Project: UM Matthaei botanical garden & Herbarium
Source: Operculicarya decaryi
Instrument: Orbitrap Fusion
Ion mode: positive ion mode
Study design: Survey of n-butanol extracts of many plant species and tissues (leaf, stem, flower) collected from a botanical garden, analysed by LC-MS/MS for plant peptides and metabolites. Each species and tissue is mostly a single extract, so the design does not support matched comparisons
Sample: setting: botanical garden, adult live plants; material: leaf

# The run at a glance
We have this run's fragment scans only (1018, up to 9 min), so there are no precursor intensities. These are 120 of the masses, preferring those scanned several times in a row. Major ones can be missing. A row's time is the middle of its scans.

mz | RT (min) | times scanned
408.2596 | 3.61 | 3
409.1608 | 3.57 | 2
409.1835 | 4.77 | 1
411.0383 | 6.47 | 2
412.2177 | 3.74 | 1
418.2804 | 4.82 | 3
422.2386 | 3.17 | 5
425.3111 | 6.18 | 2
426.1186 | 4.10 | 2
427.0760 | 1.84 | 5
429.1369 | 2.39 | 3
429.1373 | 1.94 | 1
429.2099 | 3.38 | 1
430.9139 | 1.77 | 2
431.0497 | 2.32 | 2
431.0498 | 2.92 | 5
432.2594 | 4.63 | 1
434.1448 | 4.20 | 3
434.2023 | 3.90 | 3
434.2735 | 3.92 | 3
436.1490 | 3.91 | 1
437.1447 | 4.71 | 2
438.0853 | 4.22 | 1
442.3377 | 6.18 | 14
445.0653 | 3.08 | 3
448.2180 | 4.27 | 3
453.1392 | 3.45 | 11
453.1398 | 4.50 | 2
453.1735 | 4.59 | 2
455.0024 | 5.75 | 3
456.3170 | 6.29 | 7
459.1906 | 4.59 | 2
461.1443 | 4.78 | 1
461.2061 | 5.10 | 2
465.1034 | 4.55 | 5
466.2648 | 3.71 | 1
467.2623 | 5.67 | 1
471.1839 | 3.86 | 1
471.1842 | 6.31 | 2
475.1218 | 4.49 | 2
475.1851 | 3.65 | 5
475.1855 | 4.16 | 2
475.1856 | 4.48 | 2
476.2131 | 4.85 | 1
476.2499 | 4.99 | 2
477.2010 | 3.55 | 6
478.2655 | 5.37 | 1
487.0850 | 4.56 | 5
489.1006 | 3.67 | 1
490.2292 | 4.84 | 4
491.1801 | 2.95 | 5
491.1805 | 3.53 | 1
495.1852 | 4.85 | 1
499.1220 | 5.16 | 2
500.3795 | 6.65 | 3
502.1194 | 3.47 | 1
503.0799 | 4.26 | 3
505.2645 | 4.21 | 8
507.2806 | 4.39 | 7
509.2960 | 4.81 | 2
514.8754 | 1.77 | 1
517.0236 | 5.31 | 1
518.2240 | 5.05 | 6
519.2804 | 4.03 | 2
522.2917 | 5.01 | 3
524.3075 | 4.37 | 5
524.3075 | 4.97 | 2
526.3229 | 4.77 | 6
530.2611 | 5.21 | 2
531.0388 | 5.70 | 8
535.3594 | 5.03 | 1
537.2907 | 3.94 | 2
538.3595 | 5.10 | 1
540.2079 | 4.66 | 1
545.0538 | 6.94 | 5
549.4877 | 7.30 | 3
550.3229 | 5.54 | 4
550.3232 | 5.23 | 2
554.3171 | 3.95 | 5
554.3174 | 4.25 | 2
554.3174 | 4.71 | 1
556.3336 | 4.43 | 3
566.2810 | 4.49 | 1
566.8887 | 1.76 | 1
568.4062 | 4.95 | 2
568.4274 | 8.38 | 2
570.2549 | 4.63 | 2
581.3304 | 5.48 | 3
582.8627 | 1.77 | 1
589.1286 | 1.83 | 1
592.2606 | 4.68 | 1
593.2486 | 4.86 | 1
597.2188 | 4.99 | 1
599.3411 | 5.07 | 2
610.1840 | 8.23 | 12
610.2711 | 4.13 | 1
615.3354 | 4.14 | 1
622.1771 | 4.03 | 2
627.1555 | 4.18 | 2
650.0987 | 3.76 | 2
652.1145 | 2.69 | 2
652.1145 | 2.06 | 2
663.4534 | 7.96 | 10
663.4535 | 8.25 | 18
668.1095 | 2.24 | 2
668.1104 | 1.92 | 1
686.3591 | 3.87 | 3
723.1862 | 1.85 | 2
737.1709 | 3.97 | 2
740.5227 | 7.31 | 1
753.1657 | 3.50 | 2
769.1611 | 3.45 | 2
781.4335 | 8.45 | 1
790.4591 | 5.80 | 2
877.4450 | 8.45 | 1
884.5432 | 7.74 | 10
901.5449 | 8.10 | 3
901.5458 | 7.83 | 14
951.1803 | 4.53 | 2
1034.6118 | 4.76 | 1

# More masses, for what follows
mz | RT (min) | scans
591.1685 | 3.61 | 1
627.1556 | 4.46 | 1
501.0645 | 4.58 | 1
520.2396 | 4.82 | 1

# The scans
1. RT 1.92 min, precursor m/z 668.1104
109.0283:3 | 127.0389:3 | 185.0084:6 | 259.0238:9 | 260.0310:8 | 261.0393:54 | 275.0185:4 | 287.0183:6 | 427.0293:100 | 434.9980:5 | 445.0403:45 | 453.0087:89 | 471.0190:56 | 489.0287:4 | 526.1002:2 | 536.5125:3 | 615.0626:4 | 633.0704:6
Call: [M+NH4]+ of C27H22O19; a weak lead is O=C(O)c1cc(O)c(O)c(O)c1Oc1cc2c(c(O)c1O)-c1c(cc(O)c(O)c1O)C(=O)OC1C(COC2=O)OC(O)C(O)C1O or something close to it. Confidence 0.51. Likely class: Tannins.
Peak assignments:
- 633.0704 C27H21O18+ (loss of H2O + NH3)
- 489.0287 C21H13O14+
- 471.0190 C21H11O13+
- 445.0403 C20H13O12+
- 427.0293 C20H11O11+
- 261.0393 C13H9O6+
- 259.0238 C13H7O6+
- 185.0084 C7H5O6+

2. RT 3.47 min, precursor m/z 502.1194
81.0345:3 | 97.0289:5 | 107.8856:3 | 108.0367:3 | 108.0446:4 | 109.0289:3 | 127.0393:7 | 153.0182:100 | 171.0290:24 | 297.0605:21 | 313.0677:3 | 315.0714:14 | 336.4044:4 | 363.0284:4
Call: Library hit: [3,4,5-trihydroxy-6-(3,4,5-trihydroxybenzoyl)oxyoxan-2-yl]methyl 3,4,5-trihydroxybenzoate; C20H20O14; [M+NH4]+; OC1C(OC(=O)c2cc(O)c(O)c(O)c2)OC(COC(=O)c2cc(O)c(O)c(O)c2)C(O)C1O. A positional isomer or stereoisomer could give the same spectrum. Belongs to Phenylpropanoids and polyketides / Tannins.
Peak assignments:
- 315.0714 C13H15O9+
- 297.0605 C13H13O8+
- 171.0290 C7H7O5+
- 153.0182 C7H5O4+
- 127.0393 C6H7O3+
- 109.0289 C6H5O2+
- 108.0446 C6H6NO+
- 97.0289 C5H5O2+
- 81.0345 C5H5O+

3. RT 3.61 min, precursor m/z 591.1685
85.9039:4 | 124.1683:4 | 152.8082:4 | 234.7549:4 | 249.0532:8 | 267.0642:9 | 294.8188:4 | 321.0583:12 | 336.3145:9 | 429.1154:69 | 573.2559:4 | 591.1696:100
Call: [M+Na]+ of C26H32O14; a weak lead is O=C(OCc1ccccc1)c1c(OC2OC(CO)C(O)C(O)C2O)cccc1OC1OC(CO)C(O)C(O)C1O or something close to it. Confidence 0.51. Likely class: Organooxygen compounds.
Ranked candidates for C26H32O14 [M+Na]+:
- 0.12 O=C(OCc1ccccc1)c1c(OC2OC(CO)C(O)C(O)C2O)cccc1OC1OC(CO)C(O)C(O)C1O
- 0.11 O=C(OCc1ccccc1)c1cccc(OC2OC(CO)C(O)C(O)C2O)c1OC1OC(CO)C(O)C(O)C1O
- 0.77 not listed
Peak assignments:
- 591.1696 C26H32NaO14+ precursor
- 429.1154 C20H22NaO9+
- 321.0583 C13H14NaO8+
- 267.0642 C14H12NaO4+
- 249.0532 C14H10NaO3+

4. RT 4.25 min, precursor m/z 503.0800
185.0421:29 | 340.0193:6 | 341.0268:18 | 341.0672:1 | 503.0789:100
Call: [M+Na]+ of C21H20O13; a weak lead is Myricetin-3-O-galactoside, O=c1c(OC2OC(CO)C(O)C(O)C2O)c(-c2cc(O)c(O)c(O)c2)oc2cc(O)cc(O)c12 or something close to it. Confidence 0.65. Likely class: Flavonoids.
Peak assignments:
- 503.0789 C21H20NaO13+ precursor
- 341.0268 C15H10NaO8+
- 340.0193 C15H9NaO8+•
- 185.0421 C6H10NaO5+

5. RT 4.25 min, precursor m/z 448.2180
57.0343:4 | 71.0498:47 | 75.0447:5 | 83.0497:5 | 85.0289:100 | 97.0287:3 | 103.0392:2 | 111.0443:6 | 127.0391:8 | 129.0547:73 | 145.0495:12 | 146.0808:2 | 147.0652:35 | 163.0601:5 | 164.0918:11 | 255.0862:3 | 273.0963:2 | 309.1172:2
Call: [M+NH4]+ of C20H30O10; a weak lead is CC1OC(OC2C(O)C(CO)OC(OCCc3ccccc3)C2O)C(O)C(O)C1O or something close to it. Confidence 0.52. Likely class: Organooxygen compounds.
Peak assignments:
- 164.0918 C6H14NO4+
- 163.0601 C6H11O5+
- 147.0652 C6H11O4+
- 145.0495 C6H9O4+
- 129.0547 C6H9O3+
- 127.0391 C6H7O3+
- 111.0443 C6H7O2+
- 85.0289 C4H5O2+
- 83.0497 C5H7O+
- 75.0447 C3H7O2+
- 71.0498 C4H7O+
- 57.0343 C3H5O+

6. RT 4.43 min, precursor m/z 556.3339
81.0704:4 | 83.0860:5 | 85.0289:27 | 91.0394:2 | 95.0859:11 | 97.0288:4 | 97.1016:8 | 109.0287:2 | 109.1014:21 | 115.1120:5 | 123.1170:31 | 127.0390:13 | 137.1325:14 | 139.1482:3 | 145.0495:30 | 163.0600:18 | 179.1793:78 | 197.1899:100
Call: [M+NH4]+ of C25H46O12; a weak lead is CC(CCC1C(C)CC(OC2OC(CO)C(O)C(O)C2O)CC1(C)C)OC1OC(CO)C(O)C(O)C1O or something close to it. Confidence 0.51.
Peak assignments:
- 197.1899 C13H25O+
- 179.1793 C13H23+
- 163.0600 C6H11O5+
- 145.0495 C6H9O4+
- 137.1325 C10H17+
- 127.0390 C6H7O3+
- 123.1170 C9H15+
- 115.1120 C7H15O+
- 109.1014 C8H13+
- 97.1016 C7H13+
- 97.0288 C5H5O2+
- 95.0859 C7H11+
- 85.0289 C4H5O2+
- 83.0860 C6H11+
- 81.0704 C6H9+

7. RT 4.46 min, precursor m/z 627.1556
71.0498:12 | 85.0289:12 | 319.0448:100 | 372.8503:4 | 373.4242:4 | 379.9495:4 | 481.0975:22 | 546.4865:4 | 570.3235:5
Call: [M+H]+ of C27H30O17; a weak lead is CC1OC(Oc2c(-c3cc(O)c(O)c(O)c3)oc3cc(OC4OC(CO)C(O)C(O)C4O)cc(O)c3c2=O)C(O)C(O)C1O or something close to it. Confidence 0.51. Likely class: Flavonoids.
Peak assignments:
- 481.0975 C21H21O13+
- 319.0448 C15H11O8+
- 85.0289 C4H5O2+
- 71.0498 C4H7O+

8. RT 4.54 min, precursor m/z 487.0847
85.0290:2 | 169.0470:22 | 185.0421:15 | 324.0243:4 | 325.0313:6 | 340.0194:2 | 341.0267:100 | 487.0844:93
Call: Likely Myricitrin, CC1OC(Oc2c(-c3cc(O)c(O)c(O)c3)oc3cc(O)cc(O)c3c2=O)C(O)C(O)C1O or a close isomer (C21H20O12, [M+Na]+). Confidence 0.82.
Peak assignments:
- 487.0844 C21H20NaO12+ precursor
- 341.0267 C15H10NaO8+
- 325.0313 C15H10NaO7+
- 185.0421 C6H10NaO5+
- 169.0470 C6H10NaO4+

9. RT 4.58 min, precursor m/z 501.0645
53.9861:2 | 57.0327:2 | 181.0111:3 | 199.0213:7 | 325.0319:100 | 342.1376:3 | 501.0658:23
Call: Likely Quercetin-3-O-glucuronide, O=C(O)C1OC(Oc2c(-c3ccc(O)c(O)c3)oc3cc(O)cc(O)c3c2=O)C(O)C(O)C1O or a close isomer (C21H18O13, [M+Na]+). Confidence 0.84.
Peak assignments:
- 501.0658 C21H18NaO13+ precursor
- 325.0319 C15H10NaO7+
- 199.0213 C6H8NaO6+

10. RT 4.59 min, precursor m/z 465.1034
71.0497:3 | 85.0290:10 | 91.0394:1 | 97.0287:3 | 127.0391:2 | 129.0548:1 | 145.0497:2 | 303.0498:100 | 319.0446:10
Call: Appears at about the same time as scan 8, and together they fit one molecule, C21H20O12, as [M+Na]+ there and [M+H]+ here. From this scan alone: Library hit: Hyperoside; C21H20O12; [M+H]+; c1c(-c2oc3cc(O)cc(O)c3c(=O)c2OC2OC(CO)C(O)C(O)C2O)ccc(O)c1O. The spectrum does not separate it from Isoquercitroside (O=c1c(OC2OC(C(O)CO)C(O)C2O)c(-c2ccc(O)c(O)c2)oc2cc(O)cc(O)c12).
Peak assignments:
- 303.0498 C15H11O7+
- 145.0497 C6H9O4+
- 127.0391 C6H7O3+
- 97.0287 C5H5O2+
- 91.0394 C3H7O3+
- 85.0290 C4H5O2+

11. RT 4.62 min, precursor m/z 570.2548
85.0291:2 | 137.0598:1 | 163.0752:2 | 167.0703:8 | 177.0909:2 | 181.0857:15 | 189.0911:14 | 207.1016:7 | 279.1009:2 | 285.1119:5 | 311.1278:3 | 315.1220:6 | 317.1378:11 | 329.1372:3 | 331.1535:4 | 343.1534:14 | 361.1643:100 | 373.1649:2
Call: [M+NH4]+ of C27H36O12; a weak lead is COc1cc(C2Oc3c(OC)cc(CCCO)cc3C2COC2OC(CO)C(O)C(O)C2O)cc(OC)c1O or something close to it. Confidence 0.52. Likely class: 2-arylbenzofuran flavonoids.
Peak assignments:
- 361.1643 C20H25O6+
- 343.1534 C20H23O5+
- 317.1378 C18H21O5+
- 315.1220 C18H19O5+
- 285.1119 C17H17O4+
- 207.1016 C12H15O3+
- 189.0911 C12H13O2+
- 181.0857 C10H13O3+
- 167.0703 C9H11O3+

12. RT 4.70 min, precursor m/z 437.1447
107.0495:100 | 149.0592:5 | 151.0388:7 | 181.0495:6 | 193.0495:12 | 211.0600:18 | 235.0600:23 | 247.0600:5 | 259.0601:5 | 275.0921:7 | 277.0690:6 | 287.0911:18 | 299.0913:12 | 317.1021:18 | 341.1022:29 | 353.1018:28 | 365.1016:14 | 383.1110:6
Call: Likely Nothofagin, O=C(CCc1ccc(O)cc1)c1c(O)cc(O)c(C2OC(CO)C(O)C(O)C2O)c1O or a close isomer (C21H24O10, [M+H]+). Confidence 0.74. Likely class: Linear 1,3-diarylpropanoids.
Ranked candidates for C21H24O10 [M+H]+:
- 0.47 Nothofagin, O=C(CCc1ccc(O)cc1)c1c(O)cc(O)c(C2OC(CO)C(O)C(O)C2O)c1O
- 0.03 Phloridzin, O=C(CCc1ccc(O)cc1)c1c(O)cc(O)cc1OC1OC(CO)C(O)C(O)C1O
- 0.50 not listed
Peak assignments:
- 365.1016 C21H17O6+
- 353.1018 C20H17O6+
- 341.1022 C19H17O6+
- 317.1021 C17H17O6+
- 299.0913 C17H15O5+
- 287.0911 C16H15O5+
- 275.0921 C15H15O5+
- 259.0601 C14H11O5+
- 247.0600 C13H11O5+
- 235.0600 C12H11O5+
- 211.0600 C10H11O5+
- 193.0495 C10H9O4+
- 181.0495 C9H9O4+
- 151.0388 C8H7O3+
- 149.0592 C9H9O2+
- 107.0495 C7H7O+

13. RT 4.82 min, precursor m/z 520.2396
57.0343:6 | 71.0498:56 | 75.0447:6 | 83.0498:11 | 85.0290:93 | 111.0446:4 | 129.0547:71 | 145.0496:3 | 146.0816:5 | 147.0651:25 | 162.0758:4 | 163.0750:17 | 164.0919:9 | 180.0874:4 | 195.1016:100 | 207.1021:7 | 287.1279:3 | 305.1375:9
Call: [M+NH4]+ of C23H34O12; a weak lead is C=CCc1cc(OC)c(OC2OC(COC3OC(C)C(O)C(O)C3O)C(O)C(O)C2O)c(OC)c1 or something close to it. Confidence 0.52.
Ranked candidates for C23H34O12 [M+NH4]+:
- 0.38 C=CCc1cc(OC)c(OC2OC(COC3OC(C)C(O)C(O)C3O)C(O)C(O)C2O)c(OC)c1
- 0.62 not listed
Peak assignments:
- 207.1021 C12H15O3+
- 195.1016 C11H15O3+
- 164.0919 C6H14NO4+
- 163.0750 C10H11O2+
- 162.0758 C6H12NO4+
- 147.0651 C6H11O4+
- 129.0547 C6H9O3+
- 85.0290 C4H5O2+
- 83.0498 C5H7O+
- 75.0447 C3H7O2+
- 71.0498 C4H7O+
- 57.0343 C3H5O+

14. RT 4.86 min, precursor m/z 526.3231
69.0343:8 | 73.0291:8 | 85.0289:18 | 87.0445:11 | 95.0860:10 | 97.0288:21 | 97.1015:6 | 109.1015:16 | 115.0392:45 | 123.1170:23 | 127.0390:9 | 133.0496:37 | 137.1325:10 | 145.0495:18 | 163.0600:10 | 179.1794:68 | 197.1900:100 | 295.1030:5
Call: [M+NH4]+ of C24H44O11; a weak lead is CC(O)CCC1C(C)CC(OC2OC(COC3OCC(O)(CO)C3O)C(O)C(O)C2O)CC1(C)C or something close to it. Confidence 0.51.
Peak assignments:
- 295.1030 C11H19O9+
- 197.1900 C13H25O+
- 179.1794 C13H23+
- 163.0600 C6H11O5+
- 145.0495 C6H9O4+
- 137.1325 C10H17+
- 133.0496 C5H9O4+
- 127.0390 C6H7O3+
- 123.1170 C9H15+
- 115.0392 C5H7O3+
- 109.1015 C8H13+
- 97.1015 C7H13+
- 97.0288 C5H5O2+
- 95.0860 C7H11+
- 87.0445 C4H7O2+
- 85.0289 C4H5O2+
- 73.0291 C3H5O2+
- 69.0343 C4H5O+

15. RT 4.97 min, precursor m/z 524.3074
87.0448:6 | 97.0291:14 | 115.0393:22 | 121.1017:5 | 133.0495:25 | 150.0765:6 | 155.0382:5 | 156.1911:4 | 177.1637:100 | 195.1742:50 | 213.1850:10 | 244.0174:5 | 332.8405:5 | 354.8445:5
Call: C24H42O11, [M+NH4]+: CC(O)C=CC1C(C)CC(OC2OC(COC3OCC(O)(CO)C3O)C(O)C(O)C2O)CC1(C)C or an isomer (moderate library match).
Peak assignments:
- 213.1850 C13H25O2+
- 195.1742 C13H23O+
- 177.1637 C13H21+
- 150.0765 C5H12NO4+
- 133.0495 C5H9O4+
- 121.1017 C9H13+
- 115.0393 C5H7O3+
- 97.0291 C5H5O2+
- 87.0448 C4H7O2+

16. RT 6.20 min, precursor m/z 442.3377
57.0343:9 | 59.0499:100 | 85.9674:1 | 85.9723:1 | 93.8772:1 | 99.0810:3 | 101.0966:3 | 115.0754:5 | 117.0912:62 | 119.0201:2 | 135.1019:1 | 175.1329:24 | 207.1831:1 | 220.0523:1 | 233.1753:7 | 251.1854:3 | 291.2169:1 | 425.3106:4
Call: [M+NH4]+ of C21H44O8, probably PPG (7), CC(O)COC(C)COC(C)COC(C)COC(C)COC(C)COC(C)CO. Confidence 0.86. Likely class: Organooxygen compounds.
Ranked candidates for C21H44O8 [M+NH4]+:
- 0.86 PPG (7), CC(O)COC(C)COC(C)COC(C)COC(C)COC(C)COC(C)CO
- 0.03 CC(O)COCC(C)OCC(C)OCC(C)OCC(C)OCC(C)OCC(C)O
- 0.11 not listed
Peak assignments:
- 425.3106 C21H45O8+ (loss of NH3)
- 233.1753 C12H25O4+
- 175.1329 C9H19O3+
- 117.0912 C6H13O2+
- 115.0754 C6H11O2+
- 59.0499 C3H7O+
- 57.0343 C3H5O+

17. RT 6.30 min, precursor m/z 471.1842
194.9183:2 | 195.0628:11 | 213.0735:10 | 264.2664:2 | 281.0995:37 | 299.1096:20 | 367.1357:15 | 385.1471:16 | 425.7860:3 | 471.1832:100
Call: [M+Na]+ of C20H32O11, probably CC(O)CC(=O)OC(C)CC(=O)OC(C)CC(=O)OC(C)CC(=O)OC(C)CC(=O)O. Confidence 0.78. Likely class: Carboxylic acids and derivatives.
Ranked candidates for C20H32O11 [M+Na]+:
- 0.78 CC(O)CC(=O)OC(C)CC(=O)OC(C)CC(=O)OC(C)CC(=O)OC(C)CC(=O)O
- 0.22 not listed
Peak assignments:
- 471.1832 C20H32NaO11+ precursor
- 385.1471 C16H26NaO9+ (loss of C4H6O2)
- 367.1357 C16H24NaO8+
- 299.1096 C12H20NaO7+
- 281.0995 C12H18NaO6+
- 213.0735 C8H14NaO5+
- 195.0628 C8H12NaO4+

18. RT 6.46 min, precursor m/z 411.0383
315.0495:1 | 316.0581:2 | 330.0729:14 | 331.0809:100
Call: [M+H]+ of C17H14O10S; a weak lead is Rhamnazin 3-O-sulfate, COc1cc(O)c2c(=O)c(OS(=O)(=O)O)c(-c3ccc(O)c(OC)c3)oc2c1 or something close to it. Confidence 0.51.
Peak assignments:
- 331.0809 C17H15O7+ (loss of SO3)
- 330.0729 C17H14O7+•

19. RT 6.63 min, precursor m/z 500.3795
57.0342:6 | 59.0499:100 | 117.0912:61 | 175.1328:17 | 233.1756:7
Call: [M+NH4]+ of C24H50O9, probably PPG (8), CC(O)COC(C)COC(C)COC(C)COC(C)COC(C)COC(C)COC(C)CO. Confidence 0.72. Likely class: Organooxygen compounds.
Ranked candidates for C24H50O9 [M+NH4]+:
- 0.72 PPG (8), CC(O)COC(C)COC(C)COC(C)COC(C)COC(C)COC(C)COC(C)CO
- 0.06 CC(O)COC(C)COC(C)COC(C)COCC(C)OCC(C)OCC(C)OCC(C)O
- 0.22 not listed
Peak assignments:
- 233.1756 C12H25O4+
- 175.1328 C9H19O3+
- 117.0912 C6H13O2+
- 59.0499 C3H7O+
- 57.0342 C3H5O+

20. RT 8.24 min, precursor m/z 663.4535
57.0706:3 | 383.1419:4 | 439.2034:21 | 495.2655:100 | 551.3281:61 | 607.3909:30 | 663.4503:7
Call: C42H63O4P, seen as [M+H]+. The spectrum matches Tris(2,4-di-tert-butylphenyl)phosphate, CC(C)(C)c1ccc(OP(=O)(Oc2ccc(C(C)(C)C)cc2C(C)(C)C)Oc2ccc(C(C)(C)C)cc2C(C)(C)C)c(C(C)(C)C)c1 (MSI level 2). Isomers are not excluded. Compound class: Organic acids and derivatives / Organic phosphoric acids and derivatives.
Peak assignments:
- 663.4503 C42H64O4P+ precursor
- 607.3909 C38H56O4P+ (loss of C4H8)
- 551.3281 C34H48O4P+
- 495.2655 C30H40O4P+
- 439.2034 C26H32O4P+
- 383.1419 C22H24O4P+

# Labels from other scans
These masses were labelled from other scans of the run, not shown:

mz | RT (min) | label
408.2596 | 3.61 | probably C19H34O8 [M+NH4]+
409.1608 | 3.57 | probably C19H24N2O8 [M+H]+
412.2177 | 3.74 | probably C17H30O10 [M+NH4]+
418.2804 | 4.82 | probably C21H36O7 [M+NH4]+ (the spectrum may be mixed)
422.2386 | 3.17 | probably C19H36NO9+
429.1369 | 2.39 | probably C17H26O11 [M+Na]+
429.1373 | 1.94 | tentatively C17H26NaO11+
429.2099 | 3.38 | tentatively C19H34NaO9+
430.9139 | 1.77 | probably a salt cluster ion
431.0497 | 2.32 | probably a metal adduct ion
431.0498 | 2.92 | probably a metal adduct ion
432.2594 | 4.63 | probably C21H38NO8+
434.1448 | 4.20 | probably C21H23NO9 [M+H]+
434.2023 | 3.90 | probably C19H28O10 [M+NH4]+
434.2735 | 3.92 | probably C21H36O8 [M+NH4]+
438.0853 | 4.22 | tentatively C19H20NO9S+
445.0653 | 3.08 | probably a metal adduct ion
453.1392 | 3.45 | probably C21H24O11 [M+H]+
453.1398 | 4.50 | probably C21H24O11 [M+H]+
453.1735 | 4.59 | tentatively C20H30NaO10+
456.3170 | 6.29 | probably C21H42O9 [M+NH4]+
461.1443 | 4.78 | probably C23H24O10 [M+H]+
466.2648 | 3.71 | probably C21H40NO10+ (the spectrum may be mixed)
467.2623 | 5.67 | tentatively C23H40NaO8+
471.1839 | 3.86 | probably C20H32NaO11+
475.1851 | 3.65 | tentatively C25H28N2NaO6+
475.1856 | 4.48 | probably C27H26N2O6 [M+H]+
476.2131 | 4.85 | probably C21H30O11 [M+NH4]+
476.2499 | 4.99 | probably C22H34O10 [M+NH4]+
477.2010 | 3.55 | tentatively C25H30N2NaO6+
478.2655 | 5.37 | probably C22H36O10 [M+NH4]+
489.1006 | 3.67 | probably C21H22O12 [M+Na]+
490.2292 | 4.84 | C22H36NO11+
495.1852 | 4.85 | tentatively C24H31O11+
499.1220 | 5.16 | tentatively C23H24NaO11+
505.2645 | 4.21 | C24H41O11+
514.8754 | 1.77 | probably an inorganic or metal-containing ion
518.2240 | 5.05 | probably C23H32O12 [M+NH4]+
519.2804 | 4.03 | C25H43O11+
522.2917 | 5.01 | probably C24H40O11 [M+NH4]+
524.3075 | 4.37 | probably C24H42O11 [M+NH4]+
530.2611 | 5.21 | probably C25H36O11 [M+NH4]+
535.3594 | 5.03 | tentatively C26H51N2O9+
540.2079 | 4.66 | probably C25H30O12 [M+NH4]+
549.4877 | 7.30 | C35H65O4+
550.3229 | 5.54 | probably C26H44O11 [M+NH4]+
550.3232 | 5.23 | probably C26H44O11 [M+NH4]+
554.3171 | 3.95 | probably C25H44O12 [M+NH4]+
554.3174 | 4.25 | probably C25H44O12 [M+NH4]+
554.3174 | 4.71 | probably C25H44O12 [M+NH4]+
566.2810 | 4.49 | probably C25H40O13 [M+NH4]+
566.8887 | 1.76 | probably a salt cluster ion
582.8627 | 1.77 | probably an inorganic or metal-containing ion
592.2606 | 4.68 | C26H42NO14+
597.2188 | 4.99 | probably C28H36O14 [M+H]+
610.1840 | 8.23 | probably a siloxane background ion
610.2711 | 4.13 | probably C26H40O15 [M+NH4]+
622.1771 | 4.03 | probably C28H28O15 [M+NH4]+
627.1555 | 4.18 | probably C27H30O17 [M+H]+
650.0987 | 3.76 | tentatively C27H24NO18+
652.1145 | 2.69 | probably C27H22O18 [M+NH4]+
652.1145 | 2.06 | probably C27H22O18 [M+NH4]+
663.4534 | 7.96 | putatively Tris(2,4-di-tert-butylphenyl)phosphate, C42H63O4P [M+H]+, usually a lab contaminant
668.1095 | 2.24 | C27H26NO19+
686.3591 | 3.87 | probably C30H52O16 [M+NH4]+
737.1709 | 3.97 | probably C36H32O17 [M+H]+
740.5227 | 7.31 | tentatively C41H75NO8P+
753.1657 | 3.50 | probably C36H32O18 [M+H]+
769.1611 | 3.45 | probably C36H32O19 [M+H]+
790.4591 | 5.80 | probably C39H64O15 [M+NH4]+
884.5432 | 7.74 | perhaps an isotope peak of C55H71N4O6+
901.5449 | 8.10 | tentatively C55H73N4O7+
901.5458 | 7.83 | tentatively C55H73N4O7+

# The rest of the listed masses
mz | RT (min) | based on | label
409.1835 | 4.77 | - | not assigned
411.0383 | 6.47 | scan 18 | tentatively Rhamnazin 3-O-sulfate or an isomer, C17H14O10S [M+H]+
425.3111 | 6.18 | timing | probably [M+H]+ of the molecule that gives 442.3377 (likely PPG (7)), usually a lab contaminant
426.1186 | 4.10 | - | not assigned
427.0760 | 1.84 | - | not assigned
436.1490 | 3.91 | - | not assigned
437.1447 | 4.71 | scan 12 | likely Nothofagin or an isomer, C21H24O10 [M+H]+
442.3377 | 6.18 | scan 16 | likely PPG (7), C21H44O8 [M+NH4]+, usually a lab contaminant
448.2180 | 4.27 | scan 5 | tentatively CC1OC(OC2C(O)C(CO)OC(OCCc3ccccc3)C2O)C(O)C(O)C1O or an isomer, C20H30O10 [M+NH4]+
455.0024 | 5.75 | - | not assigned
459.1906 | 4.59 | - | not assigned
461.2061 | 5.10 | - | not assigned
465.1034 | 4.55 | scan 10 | putatively Hyperoside or an isomer, C21H20O12 [M+H]+
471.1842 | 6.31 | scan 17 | likely CC(O)CC(=O)OC(C)CC(=O)OC(C)CC(=O)OC(C)CC(=O)OC(C)CC(=O)O, C20H32O11 [M+Na]+
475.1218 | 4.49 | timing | probably [M+Na]+ of the molecule that gives 453.1398 (C21H24O11)
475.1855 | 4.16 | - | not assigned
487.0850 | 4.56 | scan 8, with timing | likely Myricitrin or an isomer, C21H20O12 [M+Na]+, though it may just be [M+Na]+ of the molecule that gives 465.1034 (putatively Hyperoside or an isomer)
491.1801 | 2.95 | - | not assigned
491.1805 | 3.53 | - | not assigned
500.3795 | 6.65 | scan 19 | likely PPG (8), C24H50O9 [M+NH4]+, usually a lab contaminant
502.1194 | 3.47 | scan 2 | putatively [3,4,5-trihydroxy-6-(3,4,5-trihydroxybenzoyl)oxyoxan-2-yl]methyl 3,4,5-trihydroxybenzoate or an isomer, C20H20O14 [M+NH4]+
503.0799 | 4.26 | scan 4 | tentatively Myricetin-3-O-galactoside or an isomer, C21H20O13 [M+Na]+
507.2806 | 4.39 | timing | probably [M+H]+ of the molecule that gives 524.3075 (C24H42O11)
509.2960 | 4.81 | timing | probably [M+H]+ of the molecule that gives 526.3229 (C24H44O11)
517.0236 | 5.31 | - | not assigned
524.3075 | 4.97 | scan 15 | tentatively CC(O)C=CC1C(C)CC(OC2OC(COC3OCC(O)(CO)C3O)C(O)C(O)C2O)CC1(C)C or an isomer, C24H42O11 [M+NH4]+
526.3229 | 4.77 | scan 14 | tentatively CC(O)CCC1C(C)CC(OC2OC(COC3OCC(O)(CO)C3O)C(O)C(O)C2O)CC1(C)C or an isomer, C24H44O11 [M+NH4]+
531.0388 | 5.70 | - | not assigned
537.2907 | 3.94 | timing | probably [M+H]+ of the molecule that gives 554.3171 (C25H44O12)
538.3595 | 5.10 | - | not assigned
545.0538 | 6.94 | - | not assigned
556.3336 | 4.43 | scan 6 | tentatively CC(CCC1C(C)CC(OC2OC(CO)C(O)C(O)C2O)CC1(C)C)OC1OC(CO)C(O)C(O)C1O or an isomer, C25H46O12 [M+NH4]+
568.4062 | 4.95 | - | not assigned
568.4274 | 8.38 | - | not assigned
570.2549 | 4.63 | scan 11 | tentatively COc1cc(C2Oc3c(OC)cc(CCCO)cc3C2COC2OC(CO)C(O)C(O)C2O)cc(OC)c1O or an isomer, C27H36O12 [M+NH4]+
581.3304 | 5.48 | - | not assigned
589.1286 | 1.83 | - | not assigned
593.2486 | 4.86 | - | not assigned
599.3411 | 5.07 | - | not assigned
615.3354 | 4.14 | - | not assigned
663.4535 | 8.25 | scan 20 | putatively Tris(2,4-di-tert-butylphenyl)phosphate, C42H63O4P [M+H]+, usually a lab contaminant
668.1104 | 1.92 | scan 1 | tentatively O=C(O)c1cc(O)c(O)c(O)c1Oc1cc2c(c(O)c1O)-c1c(cc(O)c(O)c1O)C(=O)OC1C(COC2=O)OC(O)C(O)C1O or an isomer, C27H22O19 [M+NH4]+
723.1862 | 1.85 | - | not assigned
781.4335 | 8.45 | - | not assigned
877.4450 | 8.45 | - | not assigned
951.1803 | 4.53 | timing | probably [2M+Na]+ of the molecule that gives 465.1034 (putatively Hyperoside or an isomer)
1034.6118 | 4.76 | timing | probably [2M+NH4]+ of the molecule that gives 526.3229 (C24H44O11)
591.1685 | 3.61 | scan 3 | tentatively O=C(OCc1ccccc1)c1c(OC2OC(CO)C(O)C(O)C2O)cccc1OC1OC(CO)C(O)C(O)C1O or an isomer, C26H32O14 [M+Na]+
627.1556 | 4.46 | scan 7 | tentatively CC1OC(Oc2c(-c3cc(O)c(O)c(O)c3)oc3cc(OC4OC(CO)C(O)C(O)C4O)cc(O)c3c2=O)C(O)C(O)C1O or an isomer, C27H30O17 [M+H]+
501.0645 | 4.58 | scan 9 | likely Quercetin-3-O-glucuronide or an isomer, C21H18O13 [M+Na]+
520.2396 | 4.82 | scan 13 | tentatively C=CCc1cc(OC)c(OC2OC(COC3OC(C)C(O)C(O)C3O)C(O)C(O)C2O)c(OC)c1 or an isomer, C23H34O12 [M+NH4]+

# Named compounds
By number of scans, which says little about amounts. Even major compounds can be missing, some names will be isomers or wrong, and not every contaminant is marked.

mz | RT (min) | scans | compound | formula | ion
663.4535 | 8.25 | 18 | putatively Tris(2,4-di-tert-butylphenyl)phosphate, usually a lab contaminant | C42H63O4P | [M+H]+
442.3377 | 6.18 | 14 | likely PPG (7), usually a lab contaminant | C21H44O8 | [M+NH4]+
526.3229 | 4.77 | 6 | tentatively CC(O)CCC1C(C)CC(OC2OC(COC3OCC(O)(CO)C3O)C(O)C(O)C2O)CC1(C)C or an isomer | C24H44O11 | [M+NH4]+
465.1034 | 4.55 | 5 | putatively Hyperoside or an isomer | C21H20O12 | [M+H]+
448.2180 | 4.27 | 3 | tentatively CC1OC(OC2C(O)C(CO)OC(OCCc3ccccc3)C2O)C(O)C(O)C1O or an isomer | C20H30O10 | [M+NH4]+
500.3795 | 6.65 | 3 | likely PPG (8), usually a lab contaminant | C24H50O9 | [M+NH4]+
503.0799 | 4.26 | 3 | tentatively Myricetin-3-O-galactoside or an isomer | C21H20O13 | [M+Na]+
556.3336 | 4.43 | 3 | tentatively CC(CCC1C(C)CC(OC2OC(CO)C(O)C(O)C2O)CC1(C)C)OC1OC(CO)C(O)C(O)C1O or an isomer | C25H46O12 | [M+NH4]+
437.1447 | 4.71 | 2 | likely Nothofagin or an isomer | C21H24O10 | [M+H]+
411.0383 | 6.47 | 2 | tentatively Rhamnazin 3-O-sulfate or an isomer | C17H14O10S | [M+H]+
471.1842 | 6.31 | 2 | likely CC(O)CC(=O)OC(C)CC(=O)OC(C)CC(=O)OC(C)CC(=O)OC(C)CC(=O)O | C20H32O11 | [M+Na]+
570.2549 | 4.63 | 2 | tentatively COc1cc(C2Oc3c(OC)cc(CCCO)cc3C2COC2OC(CO)C(O)C(O)C2O)cc(OC)c1O or an isomer | C27H36O12 | [M+NH4]+
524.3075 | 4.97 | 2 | tentatively CC(O)C=CC1C(C)CC(OC2OC(COC3OCC(O)(CO)C3O)C(O)C(O)C2O)CC1(C)C or an isomer | C24H42O11 | [M+NH4]+
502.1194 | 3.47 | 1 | putatively [3,4,5-trihydroxy-6-(3,4,5-trihydroxybenzoyl)oxyoxan-2-yl]methyl 3,4,5-trihydroxybenzoate or an isomer | C20H20O14 | [M+NH4]+
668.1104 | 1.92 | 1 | tentatively O=C(O)c1cc(O)c(O)c(O)c1Oc1cc2c(c(O)c1O)-c1c(cc(O)c(O)c1O)C(=O)OC1C(COC2=O)OC(O)C(O)C1O or an isomer | C27H22O19 | [M+NH4]+
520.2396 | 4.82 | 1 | tentatively C=CCc1cc(OC)c(OC2OC(COC3OC(C)C(O)C(O)C3O)C(O)C(O)C2O)c(OC)c1 or an isomer | C23H34O12 | [M+NH4]+
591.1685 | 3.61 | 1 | tentatively O=C(OCc1ccccc1)c1c(OC2OC(CO)C(O)C(O)C2O)cccc1OC1OC(CO)C(O)C(O)C1O or an isomer | C26H32O14 | [M+Na]+
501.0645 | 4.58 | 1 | likely Quercetin-3-O-glucuronide or an isomer | C21H18O13 | [M+Na]+
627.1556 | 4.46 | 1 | tentatively CC1OC(Oc2c(-c3cc(O)c(O)c(O)c3)oc3cc(OC4OC(CO)C(O)C(O)C4O)cc(O)c3c2=O)C(O)C(O)C1O or an isomer | C27H30O17 | [M+H]+